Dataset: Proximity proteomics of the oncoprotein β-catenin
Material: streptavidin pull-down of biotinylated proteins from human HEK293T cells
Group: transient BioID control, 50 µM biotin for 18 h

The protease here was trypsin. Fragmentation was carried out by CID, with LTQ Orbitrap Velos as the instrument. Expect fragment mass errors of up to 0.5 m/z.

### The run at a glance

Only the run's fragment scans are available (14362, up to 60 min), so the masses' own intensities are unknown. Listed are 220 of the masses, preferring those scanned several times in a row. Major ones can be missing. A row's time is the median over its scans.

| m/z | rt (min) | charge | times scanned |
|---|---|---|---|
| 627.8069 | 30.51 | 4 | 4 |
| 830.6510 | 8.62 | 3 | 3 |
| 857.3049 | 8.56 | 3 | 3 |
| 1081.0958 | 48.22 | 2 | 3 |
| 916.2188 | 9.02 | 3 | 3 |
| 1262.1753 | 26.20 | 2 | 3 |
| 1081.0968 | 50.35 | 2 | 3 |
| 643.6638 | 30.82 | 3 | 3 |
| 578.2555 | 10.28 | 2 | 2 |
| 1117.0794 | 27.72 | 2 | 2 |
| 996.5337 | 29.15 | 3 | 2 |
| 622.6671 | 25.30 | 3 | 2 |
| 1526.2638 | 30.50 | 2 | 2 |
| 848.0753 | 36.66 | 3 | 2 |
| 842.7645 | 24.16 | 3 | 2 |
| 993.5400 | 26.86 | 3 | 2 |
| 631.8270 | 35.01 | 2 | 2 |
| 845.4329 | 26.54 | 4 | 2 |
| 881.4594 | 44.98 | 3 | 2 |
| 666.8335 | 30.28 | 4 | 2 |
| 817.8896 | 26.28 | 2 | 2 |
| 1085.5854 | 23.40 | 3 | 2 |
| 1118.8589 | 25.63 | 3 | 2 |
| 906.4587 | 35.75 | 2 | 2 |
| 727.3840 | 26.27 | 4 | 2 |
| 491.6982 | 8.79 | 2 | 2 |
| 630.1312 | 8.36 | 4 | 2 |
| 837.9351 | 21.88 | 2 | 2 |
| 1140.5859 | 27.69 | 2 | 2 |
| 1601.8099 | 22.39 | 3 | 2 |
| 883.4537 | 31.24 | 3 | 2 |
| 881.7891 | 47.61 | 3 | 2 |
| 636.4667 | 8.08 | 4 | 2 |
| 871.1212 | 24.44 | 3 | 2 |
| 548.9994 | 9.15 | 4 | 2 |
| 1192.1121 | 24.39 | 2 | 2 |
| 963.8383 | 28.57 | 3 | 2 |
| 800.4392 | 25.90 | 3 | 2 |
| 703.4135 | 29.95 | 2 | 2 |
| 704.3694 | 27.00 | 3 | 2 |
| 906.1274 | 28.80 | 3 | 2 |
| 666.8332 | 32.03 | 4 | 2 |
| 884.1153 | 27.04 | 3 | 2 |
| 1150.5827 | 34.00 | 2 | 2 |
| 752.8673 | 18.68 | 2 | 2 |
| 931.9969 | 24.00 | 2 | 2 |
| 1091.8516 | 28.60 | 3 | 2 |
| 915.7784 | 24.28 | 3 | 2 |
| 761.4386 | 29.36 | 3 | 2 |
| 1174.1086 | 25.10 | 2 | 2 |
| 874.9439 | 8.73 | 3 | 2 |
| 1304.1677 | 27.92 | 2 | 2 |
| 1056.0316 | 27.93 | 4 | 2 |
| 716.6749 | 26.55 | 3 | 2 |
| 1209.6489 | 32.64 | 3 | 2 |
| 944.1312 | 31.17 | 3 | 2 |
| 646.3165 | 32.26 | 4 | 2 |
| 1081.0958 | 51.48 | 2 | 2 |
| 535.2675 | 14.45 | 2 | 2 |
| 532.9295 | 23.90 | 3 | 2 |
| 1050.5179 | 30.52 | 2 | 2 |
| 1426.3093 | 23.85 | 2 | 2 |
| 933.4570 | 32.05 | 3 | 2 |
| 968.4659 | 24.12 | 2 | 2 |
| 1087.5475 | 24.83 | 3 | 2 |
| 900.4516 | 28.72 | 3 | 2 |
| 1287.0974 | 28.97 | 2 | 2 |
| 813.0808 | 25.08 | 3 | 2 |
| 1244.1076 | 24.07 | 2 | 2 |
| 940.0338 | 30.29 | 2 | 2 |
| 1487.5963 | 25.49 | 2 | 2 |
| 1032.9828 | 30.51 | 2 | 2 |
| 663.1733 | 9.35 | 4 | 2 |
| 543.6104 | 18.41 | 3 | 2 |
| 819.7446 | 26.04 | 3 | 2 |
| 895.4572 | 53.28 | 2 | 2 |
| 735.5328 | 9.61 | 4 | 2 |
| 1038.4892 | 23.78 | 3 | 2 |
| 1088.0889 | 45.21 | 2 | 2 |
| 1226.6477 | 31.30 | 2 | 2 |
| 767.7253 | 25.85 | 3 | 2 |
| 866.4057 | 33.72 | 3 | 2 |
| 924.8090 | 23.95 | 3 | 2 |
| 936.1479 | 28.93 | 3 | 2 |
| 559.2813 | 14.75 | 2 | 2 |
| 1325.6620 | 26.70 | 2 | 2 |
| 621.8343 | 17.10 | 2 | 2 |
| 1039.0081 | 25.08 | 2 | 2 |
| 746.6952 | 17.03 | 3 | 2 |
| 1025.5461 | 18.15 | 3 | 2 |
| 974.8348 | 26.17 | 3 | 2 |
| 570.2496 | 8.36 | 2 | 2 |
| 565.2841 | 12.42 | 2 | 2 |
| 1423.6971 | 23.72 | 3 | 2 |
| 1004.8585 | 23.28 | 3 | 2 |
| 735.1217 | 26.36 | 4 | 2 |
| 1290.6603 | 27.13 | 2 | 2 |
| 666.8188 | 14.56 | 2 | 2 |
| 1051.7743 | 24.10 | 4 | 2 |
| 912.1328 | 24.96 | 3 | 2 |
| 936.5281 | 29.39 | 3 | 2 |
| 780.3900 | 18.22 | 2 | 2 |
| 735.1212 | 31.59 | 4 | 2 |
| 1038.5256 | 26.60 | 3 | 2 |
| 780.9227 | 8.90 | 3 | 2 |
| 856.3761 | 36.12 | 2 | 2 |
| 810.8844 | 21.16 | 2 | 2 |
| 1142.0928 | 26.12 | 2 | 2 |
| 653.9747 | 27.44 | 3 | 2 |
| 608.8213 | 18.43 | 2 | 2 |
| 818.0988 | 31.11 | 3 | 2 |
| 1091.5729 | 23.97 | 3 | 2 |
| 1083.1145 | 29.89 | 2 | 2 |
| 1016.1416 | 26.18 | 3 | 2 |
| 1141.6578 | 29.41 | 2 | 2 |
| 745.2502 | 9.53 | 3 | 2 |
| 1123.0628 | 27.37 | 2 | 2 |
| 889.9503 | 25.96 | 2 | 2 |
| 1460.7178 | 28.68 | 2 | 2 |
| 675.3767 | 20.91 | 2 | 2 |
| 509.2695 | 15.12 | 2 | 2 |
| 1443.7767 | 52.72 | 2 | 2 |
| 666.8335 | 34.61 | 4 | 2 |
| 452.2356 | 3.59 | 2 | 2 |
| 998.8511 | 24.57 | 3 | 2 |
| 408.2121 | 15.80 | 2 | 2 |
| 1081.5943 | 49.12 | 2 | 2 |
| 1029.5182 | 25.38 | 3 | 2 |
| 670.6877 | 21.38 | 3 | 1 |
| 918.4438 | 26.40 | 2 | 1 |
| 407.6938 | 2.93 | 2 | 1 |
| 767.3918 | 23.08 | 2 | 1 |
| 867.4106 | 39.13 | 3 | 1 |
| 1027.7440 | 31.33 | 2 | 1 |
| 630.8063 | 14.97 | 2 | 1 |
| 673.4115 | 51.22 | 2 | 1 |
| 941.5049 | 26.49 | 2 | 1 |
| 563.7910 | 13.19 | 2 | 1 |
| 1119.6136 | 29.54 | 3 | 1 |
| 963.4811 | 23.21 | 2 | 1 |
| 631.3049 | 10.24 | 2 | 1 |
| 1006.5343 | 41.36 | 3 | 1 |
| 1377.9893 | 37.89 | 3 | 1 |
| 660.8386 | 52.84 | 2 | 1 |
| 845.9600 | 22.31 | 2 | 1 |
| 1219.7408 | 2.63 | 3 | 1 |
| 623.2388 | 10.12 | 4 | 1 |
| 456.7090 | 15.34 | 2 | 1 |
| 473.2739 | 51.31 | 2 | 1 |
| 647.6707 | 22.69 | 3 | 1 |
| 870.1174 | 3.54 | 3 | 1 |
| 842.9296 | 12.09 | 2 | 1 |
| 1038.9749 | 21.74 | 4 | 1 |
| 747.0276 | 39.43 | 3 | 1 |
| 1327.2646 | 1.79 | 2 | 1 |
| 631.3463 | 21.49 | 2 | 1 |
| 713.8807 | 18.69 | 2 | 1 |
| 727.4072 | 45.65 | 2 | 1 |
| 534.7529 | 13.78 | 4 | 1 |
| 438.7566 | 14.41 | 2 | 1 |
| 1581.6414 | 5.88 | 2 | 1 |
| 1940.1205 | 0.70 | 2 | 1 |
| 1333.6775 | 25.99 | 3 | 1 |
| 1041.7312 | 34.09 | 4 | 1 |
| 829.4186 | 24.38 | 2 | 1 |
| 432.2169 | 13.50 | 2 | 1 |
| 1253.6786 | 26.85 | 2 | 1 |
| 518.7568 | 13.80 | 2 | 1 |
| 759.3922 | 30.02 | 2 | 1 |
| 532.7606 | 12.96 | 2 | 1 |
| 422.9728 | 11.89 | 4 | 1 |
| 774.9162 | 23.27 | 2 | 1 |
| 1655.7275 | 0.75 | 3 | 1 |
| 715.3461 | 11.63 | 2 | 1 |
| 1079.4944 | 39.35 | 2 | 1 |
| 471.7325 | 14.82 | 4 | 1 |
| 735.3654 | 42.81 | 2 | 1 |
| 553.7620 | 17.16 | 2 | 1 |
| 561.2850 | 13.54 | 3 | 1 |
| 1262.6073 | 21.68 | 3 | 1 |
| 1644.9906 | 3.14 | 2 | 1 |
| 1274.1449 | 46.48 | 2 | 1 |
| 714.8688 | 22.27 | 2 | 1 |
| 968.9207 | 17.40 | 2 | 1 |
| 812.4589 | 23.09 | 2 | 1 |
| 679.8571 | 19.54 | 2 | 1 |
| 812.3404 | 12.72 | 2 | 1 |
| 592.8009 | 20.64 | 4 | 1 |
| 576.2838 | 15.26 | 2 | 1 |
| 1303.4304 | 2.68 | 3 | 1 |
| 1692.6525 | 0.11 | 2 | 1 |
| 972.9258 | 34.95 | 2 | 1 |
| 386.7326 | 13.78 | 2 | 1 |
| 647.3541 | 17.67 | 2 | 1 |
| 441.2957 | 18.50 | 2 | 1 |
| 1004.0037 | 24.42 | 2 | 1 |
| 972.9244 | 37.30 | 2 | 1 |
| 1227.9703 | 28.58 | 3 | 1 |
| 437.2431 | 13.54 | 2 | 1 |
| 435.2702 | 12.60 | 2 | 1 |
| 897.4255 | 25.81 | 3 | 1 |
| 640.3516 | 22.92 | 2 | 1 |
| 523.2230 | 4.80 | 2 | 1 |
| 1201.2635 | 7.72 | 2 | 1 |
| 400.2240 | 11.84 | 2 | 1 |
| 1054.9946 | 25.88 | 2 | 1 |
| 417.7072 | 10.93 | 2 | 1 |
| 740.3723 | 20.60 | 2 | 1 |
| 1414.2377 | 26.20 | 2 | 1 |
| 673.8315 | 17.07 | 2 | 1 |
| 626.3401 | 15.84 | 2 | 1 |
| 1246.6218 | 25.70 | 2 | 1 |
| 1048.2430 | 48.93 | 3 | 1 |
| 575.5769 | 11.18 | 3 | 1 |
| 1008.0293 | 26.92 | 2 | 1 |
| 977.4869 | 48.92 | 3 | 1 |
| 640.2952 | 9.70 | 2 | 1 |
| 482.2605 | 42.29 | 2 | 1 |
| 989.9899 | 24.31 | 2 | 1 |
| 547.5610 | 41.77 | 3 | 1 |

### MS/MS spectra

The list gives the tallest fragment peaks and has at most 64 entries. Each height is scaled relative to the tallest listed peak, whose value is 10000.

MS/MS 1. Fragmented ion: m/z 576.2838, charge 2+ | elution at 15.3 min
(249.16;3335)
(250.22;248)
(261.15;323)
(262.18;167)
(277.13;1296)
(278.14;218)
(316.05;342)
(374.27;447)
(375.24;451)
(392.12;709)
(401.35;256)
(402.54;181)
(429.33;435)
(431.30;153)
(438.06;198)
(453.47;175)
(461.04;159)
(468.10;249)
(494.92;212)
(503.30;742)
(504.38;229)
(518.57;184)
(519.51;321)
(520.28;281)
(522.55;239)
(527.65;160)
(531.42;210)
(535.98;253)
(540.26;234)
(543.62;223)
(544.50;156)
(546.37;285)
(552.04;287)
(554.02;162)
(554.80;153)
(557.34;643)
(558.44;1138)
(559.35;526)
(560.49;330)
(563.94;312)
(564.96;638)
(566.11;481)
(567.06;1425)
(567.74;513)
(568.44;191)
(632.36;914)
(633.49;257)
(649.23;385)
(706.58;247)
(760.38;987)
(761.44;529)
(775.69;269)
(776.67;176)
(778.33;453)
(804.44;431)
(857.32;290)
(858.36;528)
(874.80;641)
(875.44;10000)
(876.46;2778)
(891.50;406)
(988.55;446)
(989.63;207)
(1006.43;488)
Candidates:
1. YIDQEELNK [99%]
Protein: Heat shock protein HSP 90-beta (HSP90AB1, P08238) (or a close relative)
Ions assigned: y(7) (875.44), a(2) (249.16), y(7) iso1 (876.46), parent-H2O++ (567.06), b(2) (277.13), y(6) (760.38), y(5) (632.36), b(3) (392.12), y(7)-NH3 (858.36), b(6) (778.33), y(8) (988.55), b(7) (891.50), b(5) (649.23), y(2) (261.15), y(7)-H2O (857.32), b(4) (520.28), y(5) iso1 (633.49), y(8) iso1 (989.63)

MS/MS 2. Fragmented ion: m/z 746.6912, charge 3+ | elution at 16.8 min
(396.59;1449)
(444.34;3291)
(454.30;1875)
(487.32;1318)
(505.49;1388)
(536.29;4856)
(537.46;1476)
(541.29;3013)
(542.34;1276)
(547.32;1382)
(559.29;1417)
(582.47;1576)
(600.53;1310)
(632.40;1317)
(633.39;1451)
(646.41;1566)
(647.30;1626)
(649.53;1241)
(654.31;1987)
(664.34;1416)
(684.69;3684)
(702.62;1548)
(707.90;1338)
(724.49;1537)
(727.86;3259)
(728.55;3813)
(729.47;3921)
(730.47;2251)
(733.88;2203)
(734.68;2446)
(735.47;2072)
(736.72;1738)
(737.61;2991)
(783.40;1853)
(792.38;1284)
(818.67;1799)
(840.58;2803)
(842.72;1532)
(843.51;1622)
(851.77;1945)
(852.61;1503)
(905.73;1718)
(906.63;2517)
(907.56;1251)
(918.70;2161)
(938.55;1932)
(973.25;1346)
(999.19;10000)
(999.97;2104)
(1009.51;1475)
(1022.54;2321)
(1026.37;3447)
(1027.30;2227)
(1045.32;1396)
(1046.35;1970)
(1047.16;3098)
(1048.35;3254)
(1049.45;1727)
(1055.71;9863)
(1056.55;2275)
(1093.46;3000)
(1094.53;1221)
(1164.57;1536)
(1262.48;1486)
Candidates:
1. KLGEMWNNTAADDKQPYEK [99%]
Protein: High mobility group protein B1 (HMGB1, P09429)
Ions assigned: y(17)++ (999.19), y(18)++ (1055.71), y(4) (536.29), b(5)-H2O (541.29), y(9) (1093.46), y(14)++ (840.58), y(8) (1022.54), b(15)++ (851.77), y(7)++ (454.30), y(5)-NH3 or y(16)+++ (647.30), y(5)-H2O (646.41), y(10) (1164.57), y(4) iso1 (537.46), y(11)++ (633.39), b(5) (559.29), y(5) (664.34), y(9)++ (547.32), b(8)++ (487.32), y(6) (792.38), b(5)-H2O iso1 (542.34), y(9) iso1 (1094.53)

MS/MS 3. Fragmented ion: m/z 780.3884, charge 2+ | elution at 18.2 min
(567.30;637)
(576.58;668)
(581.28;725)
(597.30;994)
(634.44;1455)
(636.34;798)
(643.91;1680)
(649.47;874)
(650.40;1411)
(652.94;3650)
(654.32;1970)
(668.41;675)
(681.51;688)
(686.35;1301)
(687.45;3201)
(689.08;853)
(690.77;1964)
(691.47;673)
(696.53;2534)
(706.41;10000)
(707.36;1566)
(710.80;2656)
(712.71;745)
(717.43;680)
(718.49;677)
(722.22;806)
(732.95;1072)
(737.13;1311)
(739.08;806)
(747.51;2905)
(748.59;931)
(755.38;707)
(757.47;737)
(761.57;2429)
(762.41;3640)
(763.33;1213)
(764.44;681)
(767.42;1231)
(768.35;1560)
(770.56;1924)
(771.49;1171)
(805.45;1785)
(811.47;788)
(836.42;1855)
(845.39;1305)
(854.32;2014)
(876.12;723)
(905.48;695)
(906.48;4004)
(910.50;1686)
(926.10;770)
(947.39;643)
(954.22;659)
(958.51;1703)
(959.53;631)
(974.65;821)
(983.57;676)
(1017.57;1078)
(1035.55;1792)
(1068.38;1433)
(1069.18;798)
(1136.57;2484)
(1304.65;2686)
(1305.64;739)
Candidates:
1. PASPATETVPAFSER [99%]
Protein: Staphylococcal nuclease domain-containing protein 1 (SND1, Q7KZF4)
Ions assigned: y(6) (706.41), y(8) (906.48), y(12)++ (652.94), y(13)-H2O++ (687.45), y(12) (1304.65), y(13)++ (696.53), y(10) (1136.57), b(9) (854.32), b(7) (654.32), b(9)-H2O (836.42), y(9) (1035.55), y(7) (805.45), y(6) iso1 (707.36), b(7)-H2O (636.34), y(12) iso1 (1305.64), b(8) (755.38)

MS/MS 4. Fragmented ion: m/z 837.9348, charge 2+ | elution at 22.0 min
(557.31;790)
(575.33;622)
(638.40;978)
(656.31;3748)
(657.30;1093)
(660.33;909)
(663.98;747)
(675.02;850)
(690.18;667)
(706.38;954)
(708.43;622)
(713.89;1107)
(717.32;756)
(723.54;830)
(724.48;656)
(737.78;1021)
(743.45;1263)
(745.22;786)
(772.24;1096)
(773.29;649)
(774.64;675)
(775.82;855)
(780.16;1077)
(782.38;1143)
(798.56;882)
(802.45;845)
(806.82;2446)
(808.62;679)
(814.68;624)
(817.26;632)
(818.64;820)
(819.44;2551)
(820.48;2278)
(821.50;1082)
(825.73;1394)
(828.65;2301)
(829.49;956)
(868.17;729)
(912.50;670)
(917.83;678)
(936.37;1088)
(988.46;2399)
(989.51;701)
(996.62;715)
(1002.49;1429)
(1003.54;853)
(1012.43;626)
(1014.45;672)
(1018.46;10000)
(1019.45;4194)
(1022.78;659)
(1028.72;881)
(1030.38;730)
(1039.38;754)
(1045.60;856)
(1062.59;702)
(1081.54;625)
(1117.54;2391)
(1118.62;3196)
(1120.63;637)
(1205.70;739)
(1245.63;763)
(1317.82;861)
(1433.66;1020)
Candidates:
1. LQLDSPEDAEFIVAK [90%]
Protein: 26S proteasome non-ATPase regulatory subunit 3 (PSMD3, O43242)
Ions assigned: y(10) (1118.62), y(13) (1433.66), y(6) (706.38), b(5) (557.31), b(11) (1245.63), y(13)++ (717.32), y(11) (1205.70), b(10)-NH3 (1081.54)

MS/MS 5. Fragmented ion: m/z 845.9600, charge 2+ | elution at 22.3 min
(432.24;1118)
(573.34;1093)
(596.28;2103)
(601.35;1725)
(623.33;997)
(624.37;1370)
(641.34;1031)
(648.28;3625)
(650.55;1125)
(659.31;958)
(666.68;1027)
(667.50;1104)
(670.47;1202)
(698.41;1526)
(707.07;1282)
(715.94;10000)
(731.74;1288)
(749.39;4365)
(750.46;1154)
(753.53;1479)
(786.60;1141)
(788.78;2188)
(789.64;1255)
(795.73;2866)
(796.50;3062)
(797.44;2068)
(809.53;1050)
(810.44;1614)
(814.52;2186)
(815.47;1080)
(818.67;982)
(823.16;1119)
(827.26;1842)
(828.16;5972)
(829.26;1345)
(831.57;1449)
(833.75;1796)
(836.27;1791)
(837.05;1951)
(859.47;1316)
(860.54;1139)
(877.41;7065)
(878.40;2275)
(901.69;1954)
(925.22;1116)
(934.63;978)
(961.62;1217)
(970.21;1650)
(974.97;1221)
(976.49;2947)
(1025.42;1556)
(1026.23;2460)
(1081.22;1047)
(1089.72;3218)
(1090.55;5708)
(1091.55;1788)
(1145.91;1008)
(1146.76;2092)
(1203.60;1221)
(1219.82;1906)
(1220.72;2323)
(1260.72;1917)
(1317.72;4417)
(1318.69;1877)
Candidates:
1. LFIGGLNVQTSESGLR [99%]
Protein: Heterogeneous nuclear ribonucleoprotein A0 (HNRNPA0, Q13151)
Ions assigned: y(14)++ (715.94), y(8) (877.41), y(10) (1090.55), y(13) (1317.72), y(7) (749.39), y(6) (648.28), b(8)-H2O (796.50), y(9) (976.49), y(8) iso1 (878.40), b(8) (814.52), parent-H2O++ (837.05), y(12) (1260.72), y(13) iso1 (1318.69), y(10) iso1 (1091.55), b(6) (601.35), b(7)-NH3 (698.41), y(8)-H2O (859.47), y(11) (1203.60), y(7) iso1 (750.46), y(4) (432.24), a(6) (573.34), b(8) iso1 (815.47), y(13)++ (659.31)

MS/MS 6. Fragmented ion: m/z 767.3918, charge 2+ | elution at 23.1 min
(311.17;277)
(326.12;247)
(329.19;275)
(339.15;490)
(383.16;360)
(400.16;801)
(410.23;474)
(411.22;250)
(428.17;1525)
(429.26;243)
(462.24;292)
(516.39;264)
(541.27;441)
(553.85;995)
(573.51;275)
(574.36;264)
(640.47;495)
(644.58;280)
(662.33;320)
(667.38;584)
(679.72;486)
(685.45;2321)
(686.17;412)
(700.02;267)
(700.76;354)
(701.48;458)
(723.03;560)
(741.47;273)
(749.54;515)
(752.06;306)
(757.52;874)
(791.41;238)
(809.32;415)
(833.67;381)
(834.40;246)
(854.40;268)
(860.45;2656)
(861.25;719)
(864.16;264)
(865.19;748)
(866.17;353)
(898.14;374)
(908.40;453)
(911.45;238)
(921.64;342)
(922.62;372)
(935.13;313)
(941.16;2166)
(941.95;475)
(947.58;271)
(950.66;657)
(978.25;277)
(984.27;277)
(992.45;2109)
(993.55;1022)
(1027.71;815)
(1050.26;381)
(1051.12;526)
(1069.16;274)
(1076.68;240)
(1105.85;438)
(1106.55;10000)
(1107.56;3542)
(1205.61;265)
Candidates:
1. AEAGVPAEFSIWTR [90%]
Protein: Filamin-A (FLNA, P21333)
Ions assigned: y(9) (1106.55), y(9) iso1 (1107.56), y(8)-NH3 (992.45), b(5) (428.17), y(8)-NH3 iso1 (993.55), y(9)++ (553.85), a(5) (400.16), b(5)-H2O (410.23), y(6) (809.32), y(5) (662.33), y(3) (462.24), b(4)-H2O (311.17), b(4) (329.19), b(9)-H2O (854.40), y(10) (1205.61), b(5) iso1 (429.26), y(6)-H2O (791.41)

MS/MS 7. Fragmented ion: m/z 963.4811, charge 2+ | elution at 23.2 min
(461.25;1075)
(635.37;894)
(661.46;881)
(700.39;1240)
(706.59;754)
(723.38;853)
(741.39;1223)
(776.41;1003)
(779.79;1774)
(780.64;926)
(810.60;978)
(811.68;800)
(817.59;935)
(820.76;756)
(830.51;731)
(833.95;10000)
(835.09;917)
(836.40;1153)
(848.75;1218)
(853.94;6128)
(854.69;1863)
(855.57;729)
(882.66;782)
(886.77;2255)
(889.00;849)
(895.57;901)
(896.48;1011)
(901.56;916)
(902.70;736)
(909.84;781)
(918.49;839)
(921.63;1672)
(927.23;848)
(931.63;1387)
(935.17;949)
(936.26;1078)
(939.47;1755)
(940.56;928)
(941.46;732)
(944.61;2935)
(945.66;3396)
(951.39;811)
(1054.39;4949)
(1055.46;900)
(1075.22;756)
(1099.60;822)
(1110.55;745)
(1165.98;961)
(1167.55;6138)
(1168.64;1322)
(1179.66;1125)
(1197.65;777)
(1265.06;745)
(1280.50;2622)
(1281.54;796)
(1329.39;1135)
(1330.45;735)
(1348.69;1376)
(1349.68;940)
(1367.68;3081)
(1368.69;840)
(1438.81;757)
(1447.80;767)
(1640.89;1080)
Candidates:
1. WVTTASLLDYDTVAGADK [99%]
Protein: Splicing factor 3B subunit 3 (SF3B3, Q15393)
Ions assigned: y(11) (1167.55), y(10) (1054.39), y(13) (1367.68), y(12) (1280.50), y(9) (939.47), b(12)-H2O (1348.69), y(11) iso1 (1168.64), b(7)-H2O (741.39), y(16) (1640.89), y(5) (461.25), y(8) (776.41), y(9) iso1 (940.56), y(10) iso1 (1055.46), y(7) (661.46), y(13) iso1 (1368.69), y(12) iso1 (1281.54), b(13)-H2O (1447.80), y(14) (1438.81)

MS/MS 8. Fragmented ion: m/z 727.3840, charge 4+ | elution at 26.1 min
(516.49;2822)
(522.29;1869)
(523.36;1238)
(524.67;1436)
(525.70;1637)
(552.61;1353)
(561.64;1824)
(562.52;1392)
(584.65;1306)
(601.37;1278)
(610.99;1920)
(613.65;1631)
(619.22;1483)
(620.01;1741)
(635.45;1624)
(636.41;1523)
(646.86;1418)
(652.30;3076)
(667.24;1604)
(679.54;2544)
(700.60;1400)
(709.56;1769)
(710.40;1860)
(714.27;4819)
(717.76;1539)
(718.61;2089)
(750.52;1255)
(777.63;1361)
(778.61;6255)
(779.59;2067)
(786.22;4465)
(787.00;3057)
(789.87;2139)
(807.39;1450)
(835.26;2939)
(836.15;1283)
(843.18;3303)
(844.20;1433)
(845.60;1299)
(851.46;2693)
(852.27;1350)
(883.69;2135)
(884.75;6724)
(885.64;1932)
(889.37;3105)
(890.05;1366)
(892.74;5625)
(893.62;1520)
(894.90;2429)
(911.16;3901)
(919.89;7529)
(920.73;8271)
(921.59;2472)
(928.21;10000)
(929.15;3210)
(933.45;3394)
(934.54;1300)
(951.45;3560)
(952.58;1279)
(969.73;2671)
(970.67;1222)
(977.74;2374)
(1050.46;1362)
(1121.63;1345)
Candidates:
1. QILGQLDGGSVAVLPVIDSTNQYLLDR, carrying a sodium ion in place of a proton (+21.982 Da) at an undetermined site [40%]
Protein: Bifunctional ligase/repressor BirA (birA, P06709, Escherichia coli), a common contaminant, if the peptide is right
Ions assigned: y(16)++ (919.89), y(15)++ (884.75), y(13)++ (778.61), y(14)++ (835.26), y(4) (516.49), b(10) or y(17)++ (969.73), y(5) (679.54), b(13)++ (620.01), b(7)-H2O (750.52)

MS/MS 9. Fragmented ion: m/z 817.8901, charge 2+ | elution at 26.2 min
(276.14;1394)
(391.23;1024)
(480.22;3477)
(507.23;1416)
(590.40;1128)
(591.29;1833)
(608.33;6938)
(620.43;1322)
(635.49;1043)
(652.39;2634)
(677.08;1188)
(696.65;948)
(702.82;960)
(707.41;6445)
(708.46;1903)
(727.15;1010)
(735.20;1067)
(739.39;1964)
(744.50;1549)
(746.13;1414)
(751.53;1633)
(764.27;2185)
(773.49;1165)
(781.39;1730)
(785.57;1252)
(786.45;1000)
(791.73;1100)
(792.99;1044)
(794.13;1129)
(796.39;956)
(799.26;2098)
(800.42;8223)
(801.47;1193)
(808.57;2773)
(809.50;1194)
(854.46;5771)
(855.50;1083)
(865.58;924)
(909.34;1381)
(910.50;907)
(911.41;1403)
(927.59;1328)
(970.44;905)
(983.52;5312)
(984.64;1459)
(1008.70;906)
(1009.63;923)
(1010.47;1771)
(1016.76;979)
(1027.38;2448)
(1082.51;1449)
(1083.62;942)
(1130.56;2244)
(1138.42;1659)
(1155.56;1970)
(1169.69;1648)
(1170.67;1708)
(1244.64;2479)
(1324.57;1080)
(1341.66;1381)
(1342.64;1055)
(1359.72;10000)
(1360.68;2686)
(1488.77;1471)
Candidates:
1. FQDNFEFVQWFK [99%]
Protein: Microtubule-associated protein RP/EB family member 1 (MAPRE1, Q15691)
Ions assigned: y(10) (1359.72), y(4) (608.33), y(5) (707.41), y(6) (854.46), y(7) (983.52), y(3) (480.22), y(10) iso1 (1360.68), b(5) (652.39), y(9) (1244.64), b(8) (1027.38), y(8) (1130.56), b(6)-NH3 (764.27), b(9) (1155.56), y(5) iso1 (708.46), y(4)-NH3 (591.29), b(8)-NH3 (1010.47), b(6) (781.39), b(9)-NH3 (1138.42), y(11)++ (744.50), b(11) (1488.77), y(7) iso1 (984.64), b(7)-NH3 (911.41), b(2) (276.14), b(10) or y(10)-H2O (1341.66), y(4)-H2O (590.40), y(6) iso1 (855.50), b(10)-NH3 (1324.57), b(3) (391.23)

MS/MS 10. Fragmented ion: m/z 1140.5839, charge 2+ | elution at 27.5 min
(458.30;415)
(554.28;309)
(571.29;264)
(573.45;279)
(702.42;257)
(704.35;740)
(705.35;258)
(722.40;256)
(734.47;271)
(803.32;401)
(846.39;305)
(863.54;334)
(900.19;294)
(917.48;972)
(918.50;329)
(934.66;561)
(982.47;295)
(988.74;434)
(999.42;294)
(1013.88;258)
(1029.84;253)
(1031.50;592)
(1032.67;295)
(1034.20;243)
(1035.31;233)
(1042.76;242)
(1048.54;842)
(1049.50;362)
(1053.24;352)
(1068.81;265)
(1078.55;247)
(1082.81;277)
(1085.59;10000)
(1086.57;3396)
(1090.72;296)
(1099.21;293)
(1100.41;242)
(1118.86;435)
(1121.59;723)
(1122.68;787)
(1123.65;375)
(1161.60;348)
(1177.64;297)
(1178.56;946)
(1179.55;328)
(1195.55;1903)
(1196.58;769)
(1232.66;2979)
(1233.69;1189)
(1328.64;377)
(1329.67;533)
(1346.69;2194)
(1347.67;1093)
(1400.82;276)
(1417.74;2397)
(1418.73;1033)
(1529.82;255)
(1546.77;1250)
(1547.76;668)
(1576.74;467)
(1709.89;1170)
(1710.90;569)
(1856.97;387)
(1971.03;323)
Candidates:
1. PVLNFYEANFPANVMDVIAR [99%]
Protein: Probable ATP-dependent RNA helicase DDX5 (DDX5, P17844)
Ions assigned: y(10) (1085.59), y(10) iso1 (1086.57), y(11) (1232.66), y(13) (1417.74), y(12) (1346.69), b(10) (1195.55), y(14) (1546.77), y(11) iso1 (1233.69), y(15) (1709.89), y(12) iso1 (1347.67), y(13) iso1 (1418.73), y(8) or b(8)-NH3 (917.48), b(10)-NH3 (1178.56), b(9) (1048.54), b(10) iso1 (1196.58), y(6) (704.35), y(14) iso1 (1547.76), b(9)-NH3 (1031.50), y(15) iso1 (1710.90), y(12)-NH3 (1329.67), b(14) (1576.74), y(4) (458.30), y(7) (803.32), y(16) (1856.97), y(12)-H2O (1328.64), b(9) iso1 (1049.50), b(7) (863.54), b(10)-NH3 iso1 (1179.55), y(17) (1971.03), b(5)-NH3 (554.28), b(7)-NH3 (846.39), b(10)-H2O (1177.64), b(9)-NH3 iso1 (1032.67), y(5) (573.45), b(6) (734.47), b(5) (571.29), y(6) iso1 (705.35), y(14)-NH3 (1529.82), y(18)++ (1042.76)

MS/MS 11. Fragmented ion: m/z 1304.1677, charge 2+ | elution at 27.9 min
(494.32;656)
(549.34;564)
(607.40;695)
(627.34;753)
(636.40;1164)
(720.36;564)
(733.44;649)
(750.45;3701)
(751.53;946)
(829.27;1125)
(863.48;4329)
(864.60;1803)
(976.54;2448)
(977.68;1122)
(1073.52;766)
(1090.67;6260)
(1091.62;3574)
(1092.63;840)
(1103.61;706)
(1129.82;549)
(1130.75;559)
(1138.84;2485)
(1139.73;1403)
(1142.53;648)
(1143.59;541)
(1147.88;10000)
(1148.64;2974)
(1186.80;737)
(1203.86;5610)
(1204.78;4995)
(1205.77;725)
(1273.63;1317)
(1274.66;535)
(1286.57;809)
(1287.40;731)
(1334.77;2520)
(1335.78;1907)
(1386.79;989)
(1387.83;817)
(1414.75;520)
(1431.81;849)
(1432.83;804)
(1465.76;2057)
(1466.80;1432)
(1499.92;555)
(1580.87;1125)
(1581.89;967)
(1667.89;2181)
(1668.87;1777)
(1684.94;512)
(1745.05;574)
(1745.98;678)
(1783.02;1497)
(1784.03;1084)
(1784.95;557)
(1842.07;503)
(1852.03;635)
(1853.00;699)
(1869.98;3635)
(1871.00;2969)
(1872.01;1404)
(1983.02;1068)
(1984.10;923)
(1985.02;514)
Candidates:
1. ISIPVDISDSDMMLNIINSSITTK [99%]
Protein: T-complex protein 1 subunit gamma (CCT3, P49368)
Ions assigned: y(21)++ (1147.88), y(10) (1090.67), y(11) (1203.86), y(11) iso1 (1204.78), y(8) (863.48), y(7) (750.45), y(17) (1869.98), y(10) iso1 (1091.62), y(17) iso1 (1871.00), y(12) (1334.77), y(21)-H2O++ (1138.84), y(9) (976.54), y(15) (1667.89), y(13) (1465.76), y(12) iso1 (1335.78), y(8) iso1 (864.60), y(15) iso1 (1668.87), y(16) (1783.02), y(13) iso1 (1466.80), b(12) (1273.63), y(6) (636.40), y(14) (1580.87), y(9) iso1 (977.68), y(16) iso1 (1784.03), y(18) (1983.02), b(13)-H2O (1386.79), y(14) iso1 (1581.89), y(7) iso1 (751.53), y(18) iso1 (1984.10), b(13)-H2O iso1 (1387.83), y(11)-NH3 (1186.80), b(6)-H2O (607.40), b(16) iso1 (1745.98), b(11) (1142.53), y(17)-H2O (1852.03), b(16) (1745.05), b(7)-H2O (720.36), y(5) (549.34), b(11) iso1 (1143.59), b(12) iso1 (1274.66)

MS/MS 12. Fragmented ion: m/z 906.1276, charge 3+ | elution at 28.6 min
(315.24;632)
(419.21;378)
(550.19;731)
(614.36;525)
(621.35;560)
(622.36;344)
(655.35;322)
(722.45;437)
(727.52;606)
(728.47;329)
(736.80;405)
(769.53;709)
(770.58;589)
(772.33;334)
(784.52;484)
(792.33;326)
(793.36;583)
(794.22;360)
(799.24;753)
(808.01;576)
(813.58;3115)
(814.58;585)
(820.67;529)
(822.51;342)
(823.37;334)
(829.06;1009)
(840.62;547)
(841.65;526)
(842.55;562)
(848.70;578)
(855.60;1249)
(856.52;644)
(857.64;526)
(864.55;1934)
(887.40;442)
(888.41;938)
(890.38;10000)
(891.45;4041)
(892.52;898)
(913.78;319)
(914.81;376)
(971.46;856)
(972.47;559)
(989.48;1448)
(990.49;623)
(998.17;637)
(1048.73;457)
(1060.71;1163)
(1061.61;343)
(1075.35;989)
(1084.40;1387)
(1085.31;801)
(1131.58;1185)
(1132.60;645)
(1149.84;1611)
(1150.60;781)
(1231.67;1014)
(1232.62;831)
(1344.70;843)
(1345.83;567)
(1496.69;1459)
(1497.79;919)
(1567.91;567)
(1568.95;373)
Candidates:
1. HSQDLAFLSMLNDIAAVPATAMPFR [99%]
Protein: Fatty acid synthase (FASN, P49327)
Ions assigned: y(8) (890.38), y(8) iso1 (891.45), b(16)++ (864.55), b(22)++ (1149.84), y(9) (989.48), b(21)++ (1084.40), b(16)-H2O++ (855.60), y(11) (1131.58), y(10) (1060.71), b(15)++ (829.06), b(21)-H2O++ or b(21)-NH3++ (1075.35), y(9)-H2O or a(9) (971.46), b(7) (799.24), y(4) (550.19), y(11) iso1 (1132.60), b(19)++ (998.17), y(9) iso1 (990.49), y(5) (621.35), b(20)++ (1048.73), y(6) (722.45), b(13)++ (736.80), y(3) (419.21), y(10) iso1 (1061.61)

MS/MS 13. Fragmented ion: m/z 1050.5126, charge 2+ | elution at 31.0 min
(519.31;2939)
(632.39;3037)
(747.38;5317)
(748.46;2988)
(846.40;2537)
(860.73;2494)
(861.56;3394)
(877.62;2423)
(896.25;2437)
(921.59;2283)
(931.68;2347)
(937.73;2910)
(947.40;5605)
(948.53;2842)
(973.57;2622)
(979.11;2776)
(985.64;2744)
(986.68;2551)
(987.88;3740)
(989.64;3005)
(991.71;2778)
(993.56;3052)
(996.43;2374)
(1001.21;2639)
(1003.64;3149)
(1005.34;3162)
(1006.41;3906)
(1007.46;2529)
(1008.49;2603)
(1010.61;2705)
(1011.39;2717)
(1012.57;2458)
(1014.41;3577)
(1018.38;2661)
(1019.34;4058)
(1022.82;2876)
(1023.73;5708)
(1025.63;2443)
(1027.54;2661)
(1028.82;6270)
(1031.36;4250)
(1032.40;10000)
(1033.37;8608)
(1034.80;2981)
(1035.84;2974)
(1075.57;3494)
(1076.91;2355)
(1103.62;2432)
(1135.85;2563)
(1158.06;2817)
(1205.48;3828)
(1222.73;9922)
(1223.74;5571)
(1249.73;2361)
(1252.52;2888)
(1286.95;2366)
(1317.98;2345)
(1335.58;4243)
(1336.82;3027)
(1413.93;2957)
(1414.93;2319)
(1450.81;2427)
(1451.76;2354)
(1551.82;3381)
Candidates:
1. YGINTTDIFQTVDLWEGK [90%]
Protein: Transgelin-2 (TAGLN2, P37802)
Ions assigned: y(10) (1222.73), y(8) (947.40), y(10) iso1 (1223.74), y(6) (747.38), y(11) (1335.58), y(9) (1075.57), y(13) (1551.82), y(5) (632.39), y(6) iso1 (748.46), y(4) (519.31), y(8) iso1 (948.53), b(9)-NH3 (1008.49), y(7) (846.40), b(9) (1025.63), y(12) (1450.81), y(12) iso1 (1451.76), y(16)-H2O++ (931.68)

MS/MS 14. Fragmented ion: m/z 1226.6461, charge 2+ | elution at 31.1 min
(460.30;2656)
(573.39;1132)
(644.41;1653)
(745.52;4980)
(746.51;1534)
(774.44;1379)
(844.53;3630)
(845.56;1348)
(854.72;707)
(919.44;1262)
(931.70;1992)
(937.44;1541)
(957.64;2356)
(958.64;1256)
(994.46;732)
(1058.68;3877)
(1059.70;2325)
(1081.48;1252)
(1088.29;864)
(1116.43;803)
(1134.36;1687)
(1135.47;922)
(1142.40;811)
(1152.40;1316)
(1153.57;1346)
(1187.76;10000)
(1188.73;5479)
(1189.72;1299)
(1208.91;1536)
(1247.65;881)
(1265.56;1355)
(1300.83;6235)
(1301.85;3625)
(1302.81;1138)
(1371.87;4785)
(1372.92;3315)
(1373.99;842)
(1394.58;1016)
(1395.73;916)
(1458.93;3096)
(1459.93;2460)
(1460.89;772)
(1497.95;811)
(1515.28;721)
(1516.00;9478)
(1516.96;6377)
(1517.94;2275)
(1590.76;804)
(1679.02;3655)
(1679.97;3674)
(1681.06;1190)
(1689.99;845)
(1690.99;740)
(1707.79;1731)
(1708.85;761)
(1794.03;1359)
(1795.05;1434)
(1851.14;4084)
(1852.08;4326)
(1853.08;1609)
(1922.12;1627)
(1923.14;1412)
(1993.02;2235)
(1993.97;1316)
Candidates:
1. AVSDASAGDYGSAIETLVTAISLIK [99%]
Protein: Cleavage and polyadenylation specificity factor subunit 6 (CPSF6, Q16630)
Ions assigned: y(11) (1187.76), y(15) (1516.00), y(15) iso1 (1516.96), y(12) (1300.83), y(11) iso1 (1188.73), y(7) (745.52), y(13) (1371.87), y(18) iso1 (1852.08), y(18) (1851.14), y(10) (1058.68), y(16) iso1 (1679.97), y(16) (1679.02), y(8) (844.53), y(12) iso1 (1301.85), y(13) iso1 (1372.92), y(14) (1458.93), y(4) (460.30), y(14) iso1 (1459.93), y(9) (957.64), y(10) iso1 (1059.70), b(21) (1993.02), b(18) (1707.79), y(6) (644.41), y(19) (1922.12), b(10) (937.44), y(7) iso1 (746.51), y(17) iso1 (1795.05), y(19) iso1 (1923.14), b(9) (774.44), y(17) (1794.03), b(14) (1265.56), y(8) iso1 (845.56), b(13) (1152.40), b(21) iso1 (1993.97), b(10)-H2O (919.44), y(9) iso1 (958.64), b(12) (1081.48), y(5) (573.39), b(15) (1394.58), b(15) iso1 (1395.73), b(14)-H2O (1247.65), y(15)-H2O (1497.95), b(17)-H2O (1590.76), b(18) iso1 (1708.85), b(11) (994.46)

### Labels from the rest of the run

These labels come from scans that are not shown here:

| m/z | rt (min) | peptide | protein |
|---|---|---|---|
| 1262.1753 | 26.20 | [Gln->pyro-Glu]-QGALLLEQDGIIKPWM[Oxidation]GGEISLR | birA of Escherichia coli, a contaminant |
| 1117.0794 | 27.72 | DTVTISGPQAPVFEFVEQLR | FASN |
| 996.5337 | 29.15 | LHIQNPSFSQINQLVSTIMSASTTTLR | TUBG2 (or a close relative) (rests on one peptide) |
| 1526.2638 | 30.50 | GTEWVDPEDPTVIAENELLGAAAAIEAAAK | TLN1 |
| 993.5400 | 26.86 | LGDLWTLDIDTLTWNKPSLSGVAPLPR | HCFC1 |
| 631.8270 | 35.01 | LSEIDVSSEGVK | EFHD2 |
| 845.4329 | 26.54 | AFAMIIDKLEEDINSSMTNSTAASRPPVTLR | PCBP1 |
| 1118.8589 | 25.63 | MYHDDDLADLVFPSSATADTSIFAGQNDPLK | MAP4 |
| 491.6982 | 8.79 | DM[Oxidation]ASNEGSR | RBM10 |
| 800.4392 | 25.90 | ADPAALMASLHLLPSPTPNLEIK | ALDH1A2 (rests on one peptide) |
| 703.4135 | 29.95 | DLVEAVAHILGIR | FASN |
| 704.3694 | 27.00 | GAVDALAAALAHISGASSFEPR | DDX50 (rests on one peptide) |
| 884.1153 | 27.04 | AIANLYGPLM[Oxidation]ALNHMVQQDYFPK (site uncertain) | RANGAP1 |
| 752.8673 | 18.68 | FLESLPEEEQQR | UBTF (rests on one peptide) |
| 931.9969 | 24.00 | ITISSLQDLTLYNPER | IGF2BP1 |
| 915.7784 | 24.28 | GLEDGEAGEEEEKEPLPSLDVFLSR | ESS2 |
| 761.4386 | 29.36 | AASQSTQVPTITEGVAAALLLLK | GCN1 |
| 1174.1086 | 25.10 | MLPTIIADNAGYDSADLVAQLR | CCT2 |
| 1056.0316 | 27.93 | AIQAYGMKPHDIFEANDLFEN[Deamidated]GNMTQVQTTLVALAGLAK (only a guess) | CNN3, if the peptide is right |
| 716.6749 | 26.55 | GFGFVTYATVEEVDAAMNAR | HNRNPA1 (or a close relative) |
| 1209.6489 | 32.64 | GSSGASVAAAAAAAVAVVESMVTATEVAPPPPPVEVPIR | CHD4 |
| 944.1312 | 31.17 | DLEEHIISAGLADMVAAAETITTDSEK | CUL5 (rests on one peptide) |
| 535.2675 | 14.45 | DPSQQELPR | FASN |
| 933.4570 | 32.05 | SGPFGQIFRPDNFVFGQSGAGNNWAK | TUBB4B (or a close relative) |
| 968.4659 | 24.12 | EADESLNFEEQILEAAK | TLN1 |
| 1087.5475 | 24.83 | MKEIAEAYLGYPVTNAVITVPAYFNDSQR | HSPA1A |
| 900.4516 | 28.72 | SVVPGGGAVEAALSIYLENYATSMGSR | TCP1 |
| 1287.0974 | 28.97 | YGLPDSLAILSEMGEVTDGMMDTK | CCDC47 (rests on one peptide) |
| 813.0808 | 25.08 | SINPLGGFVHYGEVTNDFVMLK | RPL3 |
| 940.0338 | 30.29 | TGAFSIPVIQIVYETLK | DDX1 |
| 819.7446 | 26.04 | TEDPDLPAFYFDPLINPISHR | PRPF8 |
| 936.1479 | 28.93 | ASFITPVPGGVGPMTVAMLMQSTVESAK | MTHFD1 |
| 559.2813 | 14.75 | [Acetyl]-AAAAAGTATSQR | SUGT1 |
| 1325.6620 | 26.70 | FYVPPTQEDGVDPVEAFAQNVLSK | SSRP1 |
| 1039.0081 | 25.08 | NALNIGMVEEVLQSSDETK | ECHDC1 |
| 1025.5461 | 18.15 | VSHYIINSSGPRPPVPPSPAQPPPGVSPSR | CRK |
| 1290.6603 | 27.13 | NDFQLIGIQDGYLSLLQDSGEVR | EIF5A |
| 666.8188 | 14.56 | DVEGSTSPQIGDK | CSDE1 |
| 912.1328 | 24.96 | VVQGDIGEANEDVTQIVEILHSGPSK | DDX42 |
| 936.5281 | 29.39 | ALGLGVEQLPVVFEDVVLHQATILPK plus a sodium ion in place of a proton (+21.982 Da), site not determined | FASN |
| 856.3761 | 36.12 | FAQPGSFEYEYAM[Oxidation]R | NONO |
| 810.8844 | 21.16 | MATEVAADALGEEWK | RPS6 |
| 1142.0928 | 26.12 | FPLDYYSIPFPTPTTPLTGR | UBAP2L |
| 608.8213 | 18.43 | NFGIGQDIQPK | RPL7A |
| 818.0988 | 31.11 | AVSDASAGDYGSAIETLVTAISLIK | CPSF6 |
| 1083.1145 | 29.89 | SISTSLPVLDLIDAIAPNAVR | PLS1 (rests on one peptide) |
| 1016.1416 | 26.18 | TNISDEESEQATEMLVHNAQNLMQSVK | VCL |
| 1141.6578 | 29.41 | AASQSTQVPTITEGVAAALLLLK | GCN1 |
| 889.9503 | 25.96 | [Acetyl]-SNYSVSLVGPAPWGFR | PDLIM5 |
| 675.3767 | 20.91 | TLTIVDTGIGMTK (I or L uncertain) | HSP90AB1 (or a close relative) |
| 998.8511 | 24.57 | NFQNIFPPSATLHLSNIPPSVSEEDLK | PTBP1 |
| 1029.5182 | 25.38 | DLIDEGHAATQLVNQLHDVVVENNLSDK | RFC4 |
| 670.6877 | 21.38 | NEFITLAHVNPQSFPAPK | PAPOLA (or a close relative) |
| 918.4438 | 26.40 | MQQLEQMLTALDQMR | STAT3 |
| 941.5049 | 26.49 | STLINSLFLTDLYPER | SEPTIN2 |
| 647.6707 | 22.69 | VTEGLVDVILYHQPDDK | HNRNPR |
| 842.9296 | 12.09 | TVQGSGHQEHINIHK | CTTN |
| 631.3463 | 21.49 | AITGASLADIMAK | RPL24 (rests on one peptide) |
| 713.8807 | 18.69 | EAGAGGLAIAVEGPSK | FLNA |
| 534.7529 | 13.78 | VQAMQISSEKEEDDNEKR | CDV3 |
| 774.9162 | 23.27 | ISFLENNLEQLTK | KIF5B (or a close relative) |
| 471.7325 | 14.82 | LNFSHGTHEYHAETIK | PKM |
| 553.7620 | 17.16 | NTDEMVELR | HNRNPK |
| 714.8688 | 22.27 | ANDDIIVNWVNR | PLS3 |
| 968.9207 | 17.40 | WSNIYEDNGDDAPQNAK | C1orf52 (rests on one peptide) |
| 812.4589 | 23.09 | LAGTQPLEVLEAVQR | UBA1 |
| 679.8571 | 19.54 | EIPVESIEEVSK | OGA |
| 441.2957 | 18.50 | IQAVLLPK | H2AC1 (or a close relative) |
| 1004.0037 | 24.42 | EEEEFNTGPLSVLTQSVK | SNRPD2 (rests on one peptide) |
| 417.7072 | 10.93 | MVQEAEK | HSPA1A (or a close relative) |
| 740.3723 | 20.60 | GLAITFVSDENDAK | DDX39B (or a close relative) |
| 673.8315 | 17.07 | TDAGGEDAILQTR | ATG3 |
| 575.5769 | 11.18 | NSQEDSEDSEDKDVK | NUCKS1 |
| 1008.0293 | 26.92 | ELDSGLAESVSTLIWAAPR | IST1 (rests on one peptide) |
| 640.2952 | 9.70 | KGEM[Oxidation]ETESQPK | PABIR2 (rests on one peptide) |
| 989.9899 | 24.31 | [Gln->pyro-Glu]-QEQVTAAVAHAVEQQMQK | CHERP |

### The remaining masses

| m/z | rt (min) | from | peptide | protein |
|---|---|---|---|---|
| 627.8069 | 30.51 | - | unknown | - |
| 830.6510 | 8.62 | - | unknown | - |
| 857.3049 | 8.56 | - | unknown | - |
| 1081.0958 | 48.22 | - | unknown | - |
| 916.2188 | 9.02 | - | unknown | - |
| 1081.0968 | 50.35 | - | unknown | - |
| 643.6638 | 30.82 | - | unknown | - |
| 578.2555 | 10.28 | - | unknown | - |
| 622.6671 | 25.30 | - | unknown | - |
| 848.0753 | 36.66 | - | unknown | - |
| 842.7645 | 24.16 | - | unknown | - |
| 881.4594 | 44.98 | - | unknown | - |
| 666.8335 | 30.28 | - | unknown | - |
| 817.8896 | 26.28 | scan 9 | FQDNFEFVQWFK | MAPRE1 |
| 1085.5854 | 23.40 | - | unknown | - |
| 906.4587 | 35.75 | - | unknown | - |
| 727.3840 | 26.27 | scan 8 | QILGQLDGGSVAVLPVIDSTNQYLLDR + a sodium ion in place of a proton (+21.982 Da) (site open) (only a guess) | birA of Escherichia coli, a contaminant, if the peptide is right |
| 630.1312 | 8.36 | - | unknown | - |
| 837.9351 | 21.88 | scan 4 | LQLDSPEDAEFIVAK | PSMD3 |
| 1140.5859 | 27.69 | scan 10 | PVLNFYEANFPANVMDVIAR | DDX5 |
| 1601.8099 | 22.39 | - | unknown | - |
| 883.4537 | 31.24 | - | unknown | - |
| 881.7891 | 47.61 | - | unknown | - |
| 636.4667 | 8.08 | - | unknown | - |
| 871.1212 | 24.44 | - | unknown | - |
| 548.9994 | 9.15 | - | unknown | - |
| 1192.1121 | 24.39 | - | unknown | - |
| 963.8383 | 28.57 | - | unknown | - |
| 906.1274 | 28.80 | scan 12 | HSQDLAFLSMLNDIAAVPATAMPFR | FASN |
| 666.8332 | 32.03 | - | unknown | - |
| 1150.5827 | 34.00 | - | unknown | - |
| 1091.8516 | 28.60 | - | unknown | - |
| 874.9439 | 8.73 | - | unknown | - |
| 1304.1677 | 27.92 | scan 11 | ISIPVDISDSDMMLNIINSSITTK | CCT3 |
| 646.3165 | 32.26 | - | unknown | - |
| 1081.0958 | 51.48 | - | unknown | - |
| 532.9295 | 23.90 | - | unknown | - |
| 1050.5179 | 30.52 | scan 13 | YGINTTDIFQTVDLWEGK | TAGLN2 |
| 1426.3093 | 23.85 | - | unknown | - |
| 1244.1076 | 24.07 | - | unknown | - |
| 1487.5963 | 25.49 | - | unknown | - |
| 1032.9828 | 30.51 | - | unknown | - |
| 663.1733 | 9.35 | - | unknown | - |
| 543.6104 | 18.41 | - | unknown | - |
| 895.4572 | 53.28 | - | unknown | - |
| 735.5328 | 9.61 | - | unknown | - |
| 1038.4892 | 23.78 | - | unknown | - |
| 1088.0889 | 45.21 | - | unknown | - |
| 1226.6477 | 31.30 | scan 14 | AVSDASAGDYGSAIETLVTAISLIK | CPSF6 |
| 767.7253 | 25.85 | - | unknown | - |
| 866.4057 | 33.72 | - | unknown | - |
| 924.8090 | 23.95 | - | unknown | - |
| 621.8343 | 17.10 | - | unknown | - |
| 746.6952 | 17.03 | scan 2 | KLGEMWNNTAADDKQPYEK | HMGB1 |
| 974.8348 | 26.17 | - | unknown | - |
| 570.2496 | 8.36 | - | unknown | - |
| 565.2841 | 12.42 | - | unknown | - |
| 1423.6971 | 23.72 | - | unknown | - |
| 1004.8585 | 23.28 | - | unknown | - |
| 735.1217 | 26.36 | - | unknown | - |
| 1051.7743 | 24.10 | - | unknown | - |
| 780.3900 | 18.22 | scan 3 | PASPATETVPAFSER | SND1 |
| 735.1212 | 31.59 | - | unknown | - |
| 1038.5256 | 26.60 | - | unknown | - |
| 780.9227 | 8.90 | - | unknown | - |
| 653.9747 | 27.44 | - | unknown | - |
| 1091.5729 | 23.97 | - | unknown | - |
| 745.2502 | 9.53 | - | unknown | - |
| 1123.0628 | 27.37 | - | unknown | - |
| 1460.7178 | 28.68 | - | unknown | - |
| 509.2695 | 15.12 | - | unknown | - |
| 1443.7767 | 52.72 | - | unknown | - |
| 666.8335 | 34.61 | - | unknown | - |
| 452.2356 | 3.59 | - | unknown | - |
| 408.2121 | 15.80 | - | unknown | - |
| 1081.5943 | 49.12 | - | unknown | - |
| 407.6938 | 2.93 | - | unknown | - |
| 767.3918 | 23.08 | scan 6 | AEAGVPAEFSIWTR | FLNA |
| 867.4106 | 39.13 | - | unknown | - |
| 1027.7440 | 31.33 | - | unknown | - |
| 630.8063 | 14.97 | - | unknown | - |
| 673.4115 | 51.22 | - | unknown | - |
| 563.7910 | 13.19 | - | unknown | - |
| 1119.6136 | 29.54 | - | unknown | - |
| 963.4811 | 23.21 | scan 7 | WVTTASLLDYDTVAGADK | SF3B3 |
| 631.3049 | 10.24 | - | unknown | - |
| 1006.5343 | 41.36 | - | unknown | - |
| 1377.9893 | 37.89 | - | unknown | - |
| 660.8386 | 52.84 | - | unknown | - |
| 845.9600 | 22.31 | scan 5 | LFIGGLNVQTSESGLR | HNRNPA0 |
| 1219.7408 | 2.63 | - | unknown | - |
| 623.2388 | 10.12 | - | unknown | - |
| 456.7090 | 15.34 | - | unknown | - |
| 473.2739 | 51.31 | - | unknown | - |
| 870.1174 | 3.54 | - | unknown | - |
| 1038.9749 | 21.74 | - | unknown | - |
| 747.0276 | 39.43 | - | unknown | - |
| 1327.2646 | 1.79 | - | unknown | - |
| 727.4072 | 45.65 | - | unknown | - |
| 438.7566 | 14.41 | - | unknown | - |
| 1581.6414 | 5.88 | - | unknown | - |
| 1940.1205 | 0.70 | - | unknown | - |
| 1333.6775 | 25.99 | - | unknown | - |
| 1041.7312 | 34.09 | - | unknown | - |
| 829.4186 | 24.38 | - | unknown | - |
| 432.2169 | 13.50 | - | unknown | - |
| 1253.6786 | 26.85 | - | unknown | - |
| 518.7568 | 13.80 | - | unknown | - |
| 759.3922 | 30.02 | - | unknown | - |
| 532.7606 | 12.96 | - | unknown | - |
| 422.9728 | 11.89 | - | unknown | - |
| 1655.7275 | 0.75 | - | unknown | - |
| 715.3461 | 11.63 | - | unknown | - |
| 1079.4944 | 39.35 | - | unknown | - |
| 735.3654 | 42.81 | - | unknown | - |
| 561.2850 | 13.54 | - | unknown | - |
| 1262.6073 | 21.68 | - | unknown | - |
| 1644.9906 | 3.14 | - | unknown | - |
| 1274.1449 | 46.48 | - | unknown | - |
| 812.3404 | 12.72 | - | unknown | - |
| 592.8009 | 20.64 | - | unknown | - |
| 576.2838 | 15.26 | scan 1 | YIDQEELNK | HSP90AB1 (or a close relative) |
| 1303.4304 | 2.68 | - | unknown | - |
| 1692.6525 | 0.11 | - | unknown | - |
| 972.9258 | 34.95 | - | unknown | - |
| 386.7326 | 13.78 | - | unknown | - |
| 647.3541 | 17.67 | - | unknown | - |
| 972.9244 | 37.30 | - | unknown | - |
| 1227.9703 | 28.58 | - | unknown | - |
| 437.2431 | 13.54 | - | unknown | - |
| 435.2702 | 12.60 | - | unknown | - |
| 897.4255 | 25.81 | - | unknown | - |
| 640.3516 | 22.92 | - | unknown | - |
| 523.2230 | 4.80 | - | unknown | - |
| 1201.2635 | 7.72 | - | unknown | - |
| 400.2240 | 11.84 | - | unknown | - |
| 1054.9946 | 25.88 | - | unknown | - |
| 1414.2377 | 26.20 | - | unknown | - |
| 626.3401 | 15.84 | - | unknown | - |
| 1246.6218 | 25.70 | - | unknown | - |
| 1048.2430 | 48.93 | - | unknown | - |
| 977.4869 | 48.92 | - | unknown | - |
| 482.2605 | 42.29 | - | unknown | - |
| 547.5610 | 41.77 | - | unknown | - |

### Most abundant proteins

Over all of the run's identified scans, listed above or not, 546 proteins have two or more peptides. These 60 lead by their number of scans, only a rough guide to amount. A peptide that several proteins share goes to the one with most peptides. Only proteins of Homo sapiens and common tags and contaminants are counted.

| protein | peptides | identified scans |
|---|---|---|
| Bifunctional ligase/repressor BirA (birA, P06709, Escherichia coli), a common contaminant | 41 | 959 |
| Fatty acid synthase (FASN, P49327) | 92 | 195 |
| Streptavidin (P22629, Streptomyces avidinii), a common contaminant | 4 | 114 |
| T-complex protein 1 subunit theta (CCT8, P50990) | 32 | 91 |
| SERPINE1 mRNA-binding protein 1 (SERBP1, Q8NC51) | 21 | 66 |
| Tubulin alpha-1B chain (TUBA1B, P68363) (or a close relative) | 18 | 66 |
| Elongation factor 1-alpha 1 (EEF1A1, P68104) (or a close relative) | 15 | 61 |
| Heat shock 70 kDa protein 1A (HSPA1A, P0DMV8) | 25 | 60 |
| Nucleophosmin (NPM1, P06748) | 9 | 51 |
| Filamin-A (FLNA, P21333) | 43 | 46 |
| Non-POU domain-containing octamer-binding protein (NONO, Q15233) | 19 | 37 |
| Transgelin-2 (TAGLN2, P37802) | 6 | 37 |
| Poly [ADP-ribose] polymerase 1 (PARP1, P09874) | 29 | 36 |
| Heterogeneous nuclear ribonucleoprotein K (HNRNPK, P61978) | 17 | 36 |
| Talin-1 (TLN1, Q9Y490) | 25 | 29 |
| Heterogeneous nuclear ribonucleoprotein U (HNRNPU, Q00839) | 22 | 28 |
| Heat shock cognate 71 kDa protein (HSPA8, P11142) | 20 | 28 |
| Eukaryotic translation initiation factor 4B (EIF4B, P23588) | 17 | 26 |
| Heterogeneous nuclear ribonucleoproteins A2/B1 (HNRNPA2B1, P22626) | 18 | 25 |
| Splicing factor, proline- and glutamine-rich (SFPQ, P23246) | 19 | 24 |
| Pyruvate carboxylase, mitochondrial (PC, P11498) | 22 | 23 |
| Src substrate cortactin (CTTN, Q14247) | 20 | 23 |
| Ubiquitin-associated protein 2-like (UBAP2L, Q14157) | 15 | 21 |
| Heat shock protein HSP 90-beta (HSP90AB1, P08238) | 18 | 20 |
| Eukaryotic translation initiation factor 5 (EIF5, P55010) | 11 | 20 |
| Histone H2B type 1-D (H2BC5, P58876) (or a close relative) | 6 | 20 |
| Vimentin (VIM, P08670) | 17 | 19 |
| Elongation factor 2 (EEF2, P13639) | 16 | 19 |
| Cold shock domain-containing protein E1 (CSDE1, O75534) | 14 | 19 |
| Nuclear autoantigenic sperm protein (NASP, P49321) | 14 | 19 |
| Histone H2A type 1-A (H2AC1, Q96QV6) (or a close relative) | 5 | 19 |
| Double-strand break repair protein MRE11 (MRE11, P49959) | 16 | 18 |
| RuvB-like 1 (RUVBL1, Q9Y265) | 15 | 18 |
| Transcription intermediary factor 1-beta (TRIM28, Q13263) | 13 | 18 |
| Far upstream element-binding protein 2 (KHSRP, Q92945) | 16 | 17 |
| Thyroid hormone receptor-associated protein 3 (THRAP3, Q9Y2W1) | 14 | 17 |
| ATP-dependent RNA helicase DDX3X (DDX3X, O00571) | 14 | 17 |
| Tubulin beta-4B chain (TUBB4B, P68371) | 10 | 17 |
| Staphylococcal nuclease domain-containing protein 1 (SND1, Q7KZF4) | 16 | 16 |
| ATP-dependent RNA helicase A (DHX9, Q08211) | 14 | 16 |
| Poly(U)-binding-splicing factor PUF60 (PUF60, Q9UHX1) | 13 | 16 |
| Coronin-1B (CORO1B, Q9BR76) | 11 | 16 |
| Serine-threonine kinase receptor-associated protein (STRAP, Q9Y3F4) | 11 | 16 |
| Large ribosomal subunit protein P2 (RPLP2, P05387) | 5 | 16 |
| Endoplasmic reticulum chaperone BiP (HSPA5, P11021) | 15 | 15 |
| RuvB-like 2 (RUVBL2, Q9Y230) | 14 | 15 |
| Coatomer subunit gamma-2 (COPG2, Q9UBF2) | 13 | 15 |
| PDZ and LIM domain protein 1 (PDLIM1, O00151) | 12 | 15 |
| Probable ATP-dependent RNA helicase DDX5 (DDX5, P17844) | 12 | 15 |
| Microtubule-associated protein 4 (MAP4, P27816) | 12 | 15 |
| T-complex protein 1 subunit beta (CCT2, P78371) | 11 | 15 |
| Histone H4 (H4C1, P62805) | 6 | 15 |
| Myosin-9 (MYH9, P35579) | 14 | 14 |
| Probable ATP-dependent RNA helicase DDX46 (DDX46, Q7L014) | 14 | 14 |
| Heterogeneous nuclear ribonucleoprotein R (HNRNPR, O43390) | 13 | 14 |
| La-related protein 1 (LARP1, Q6PKG0) | 13 | 14 |
| Vigilin (HDLBP, Q00341) | 13 | 14 |
| Signal transducer and activator of transcription 3 (STAT3, P40763) | 13 | 14 |
| Nuclear migration protein nudC (NUDC, Q9Y266) | 13 | 14 |
| T-complex protein 1 subunit alpha (TCP1, P17987) | 12 | 14 |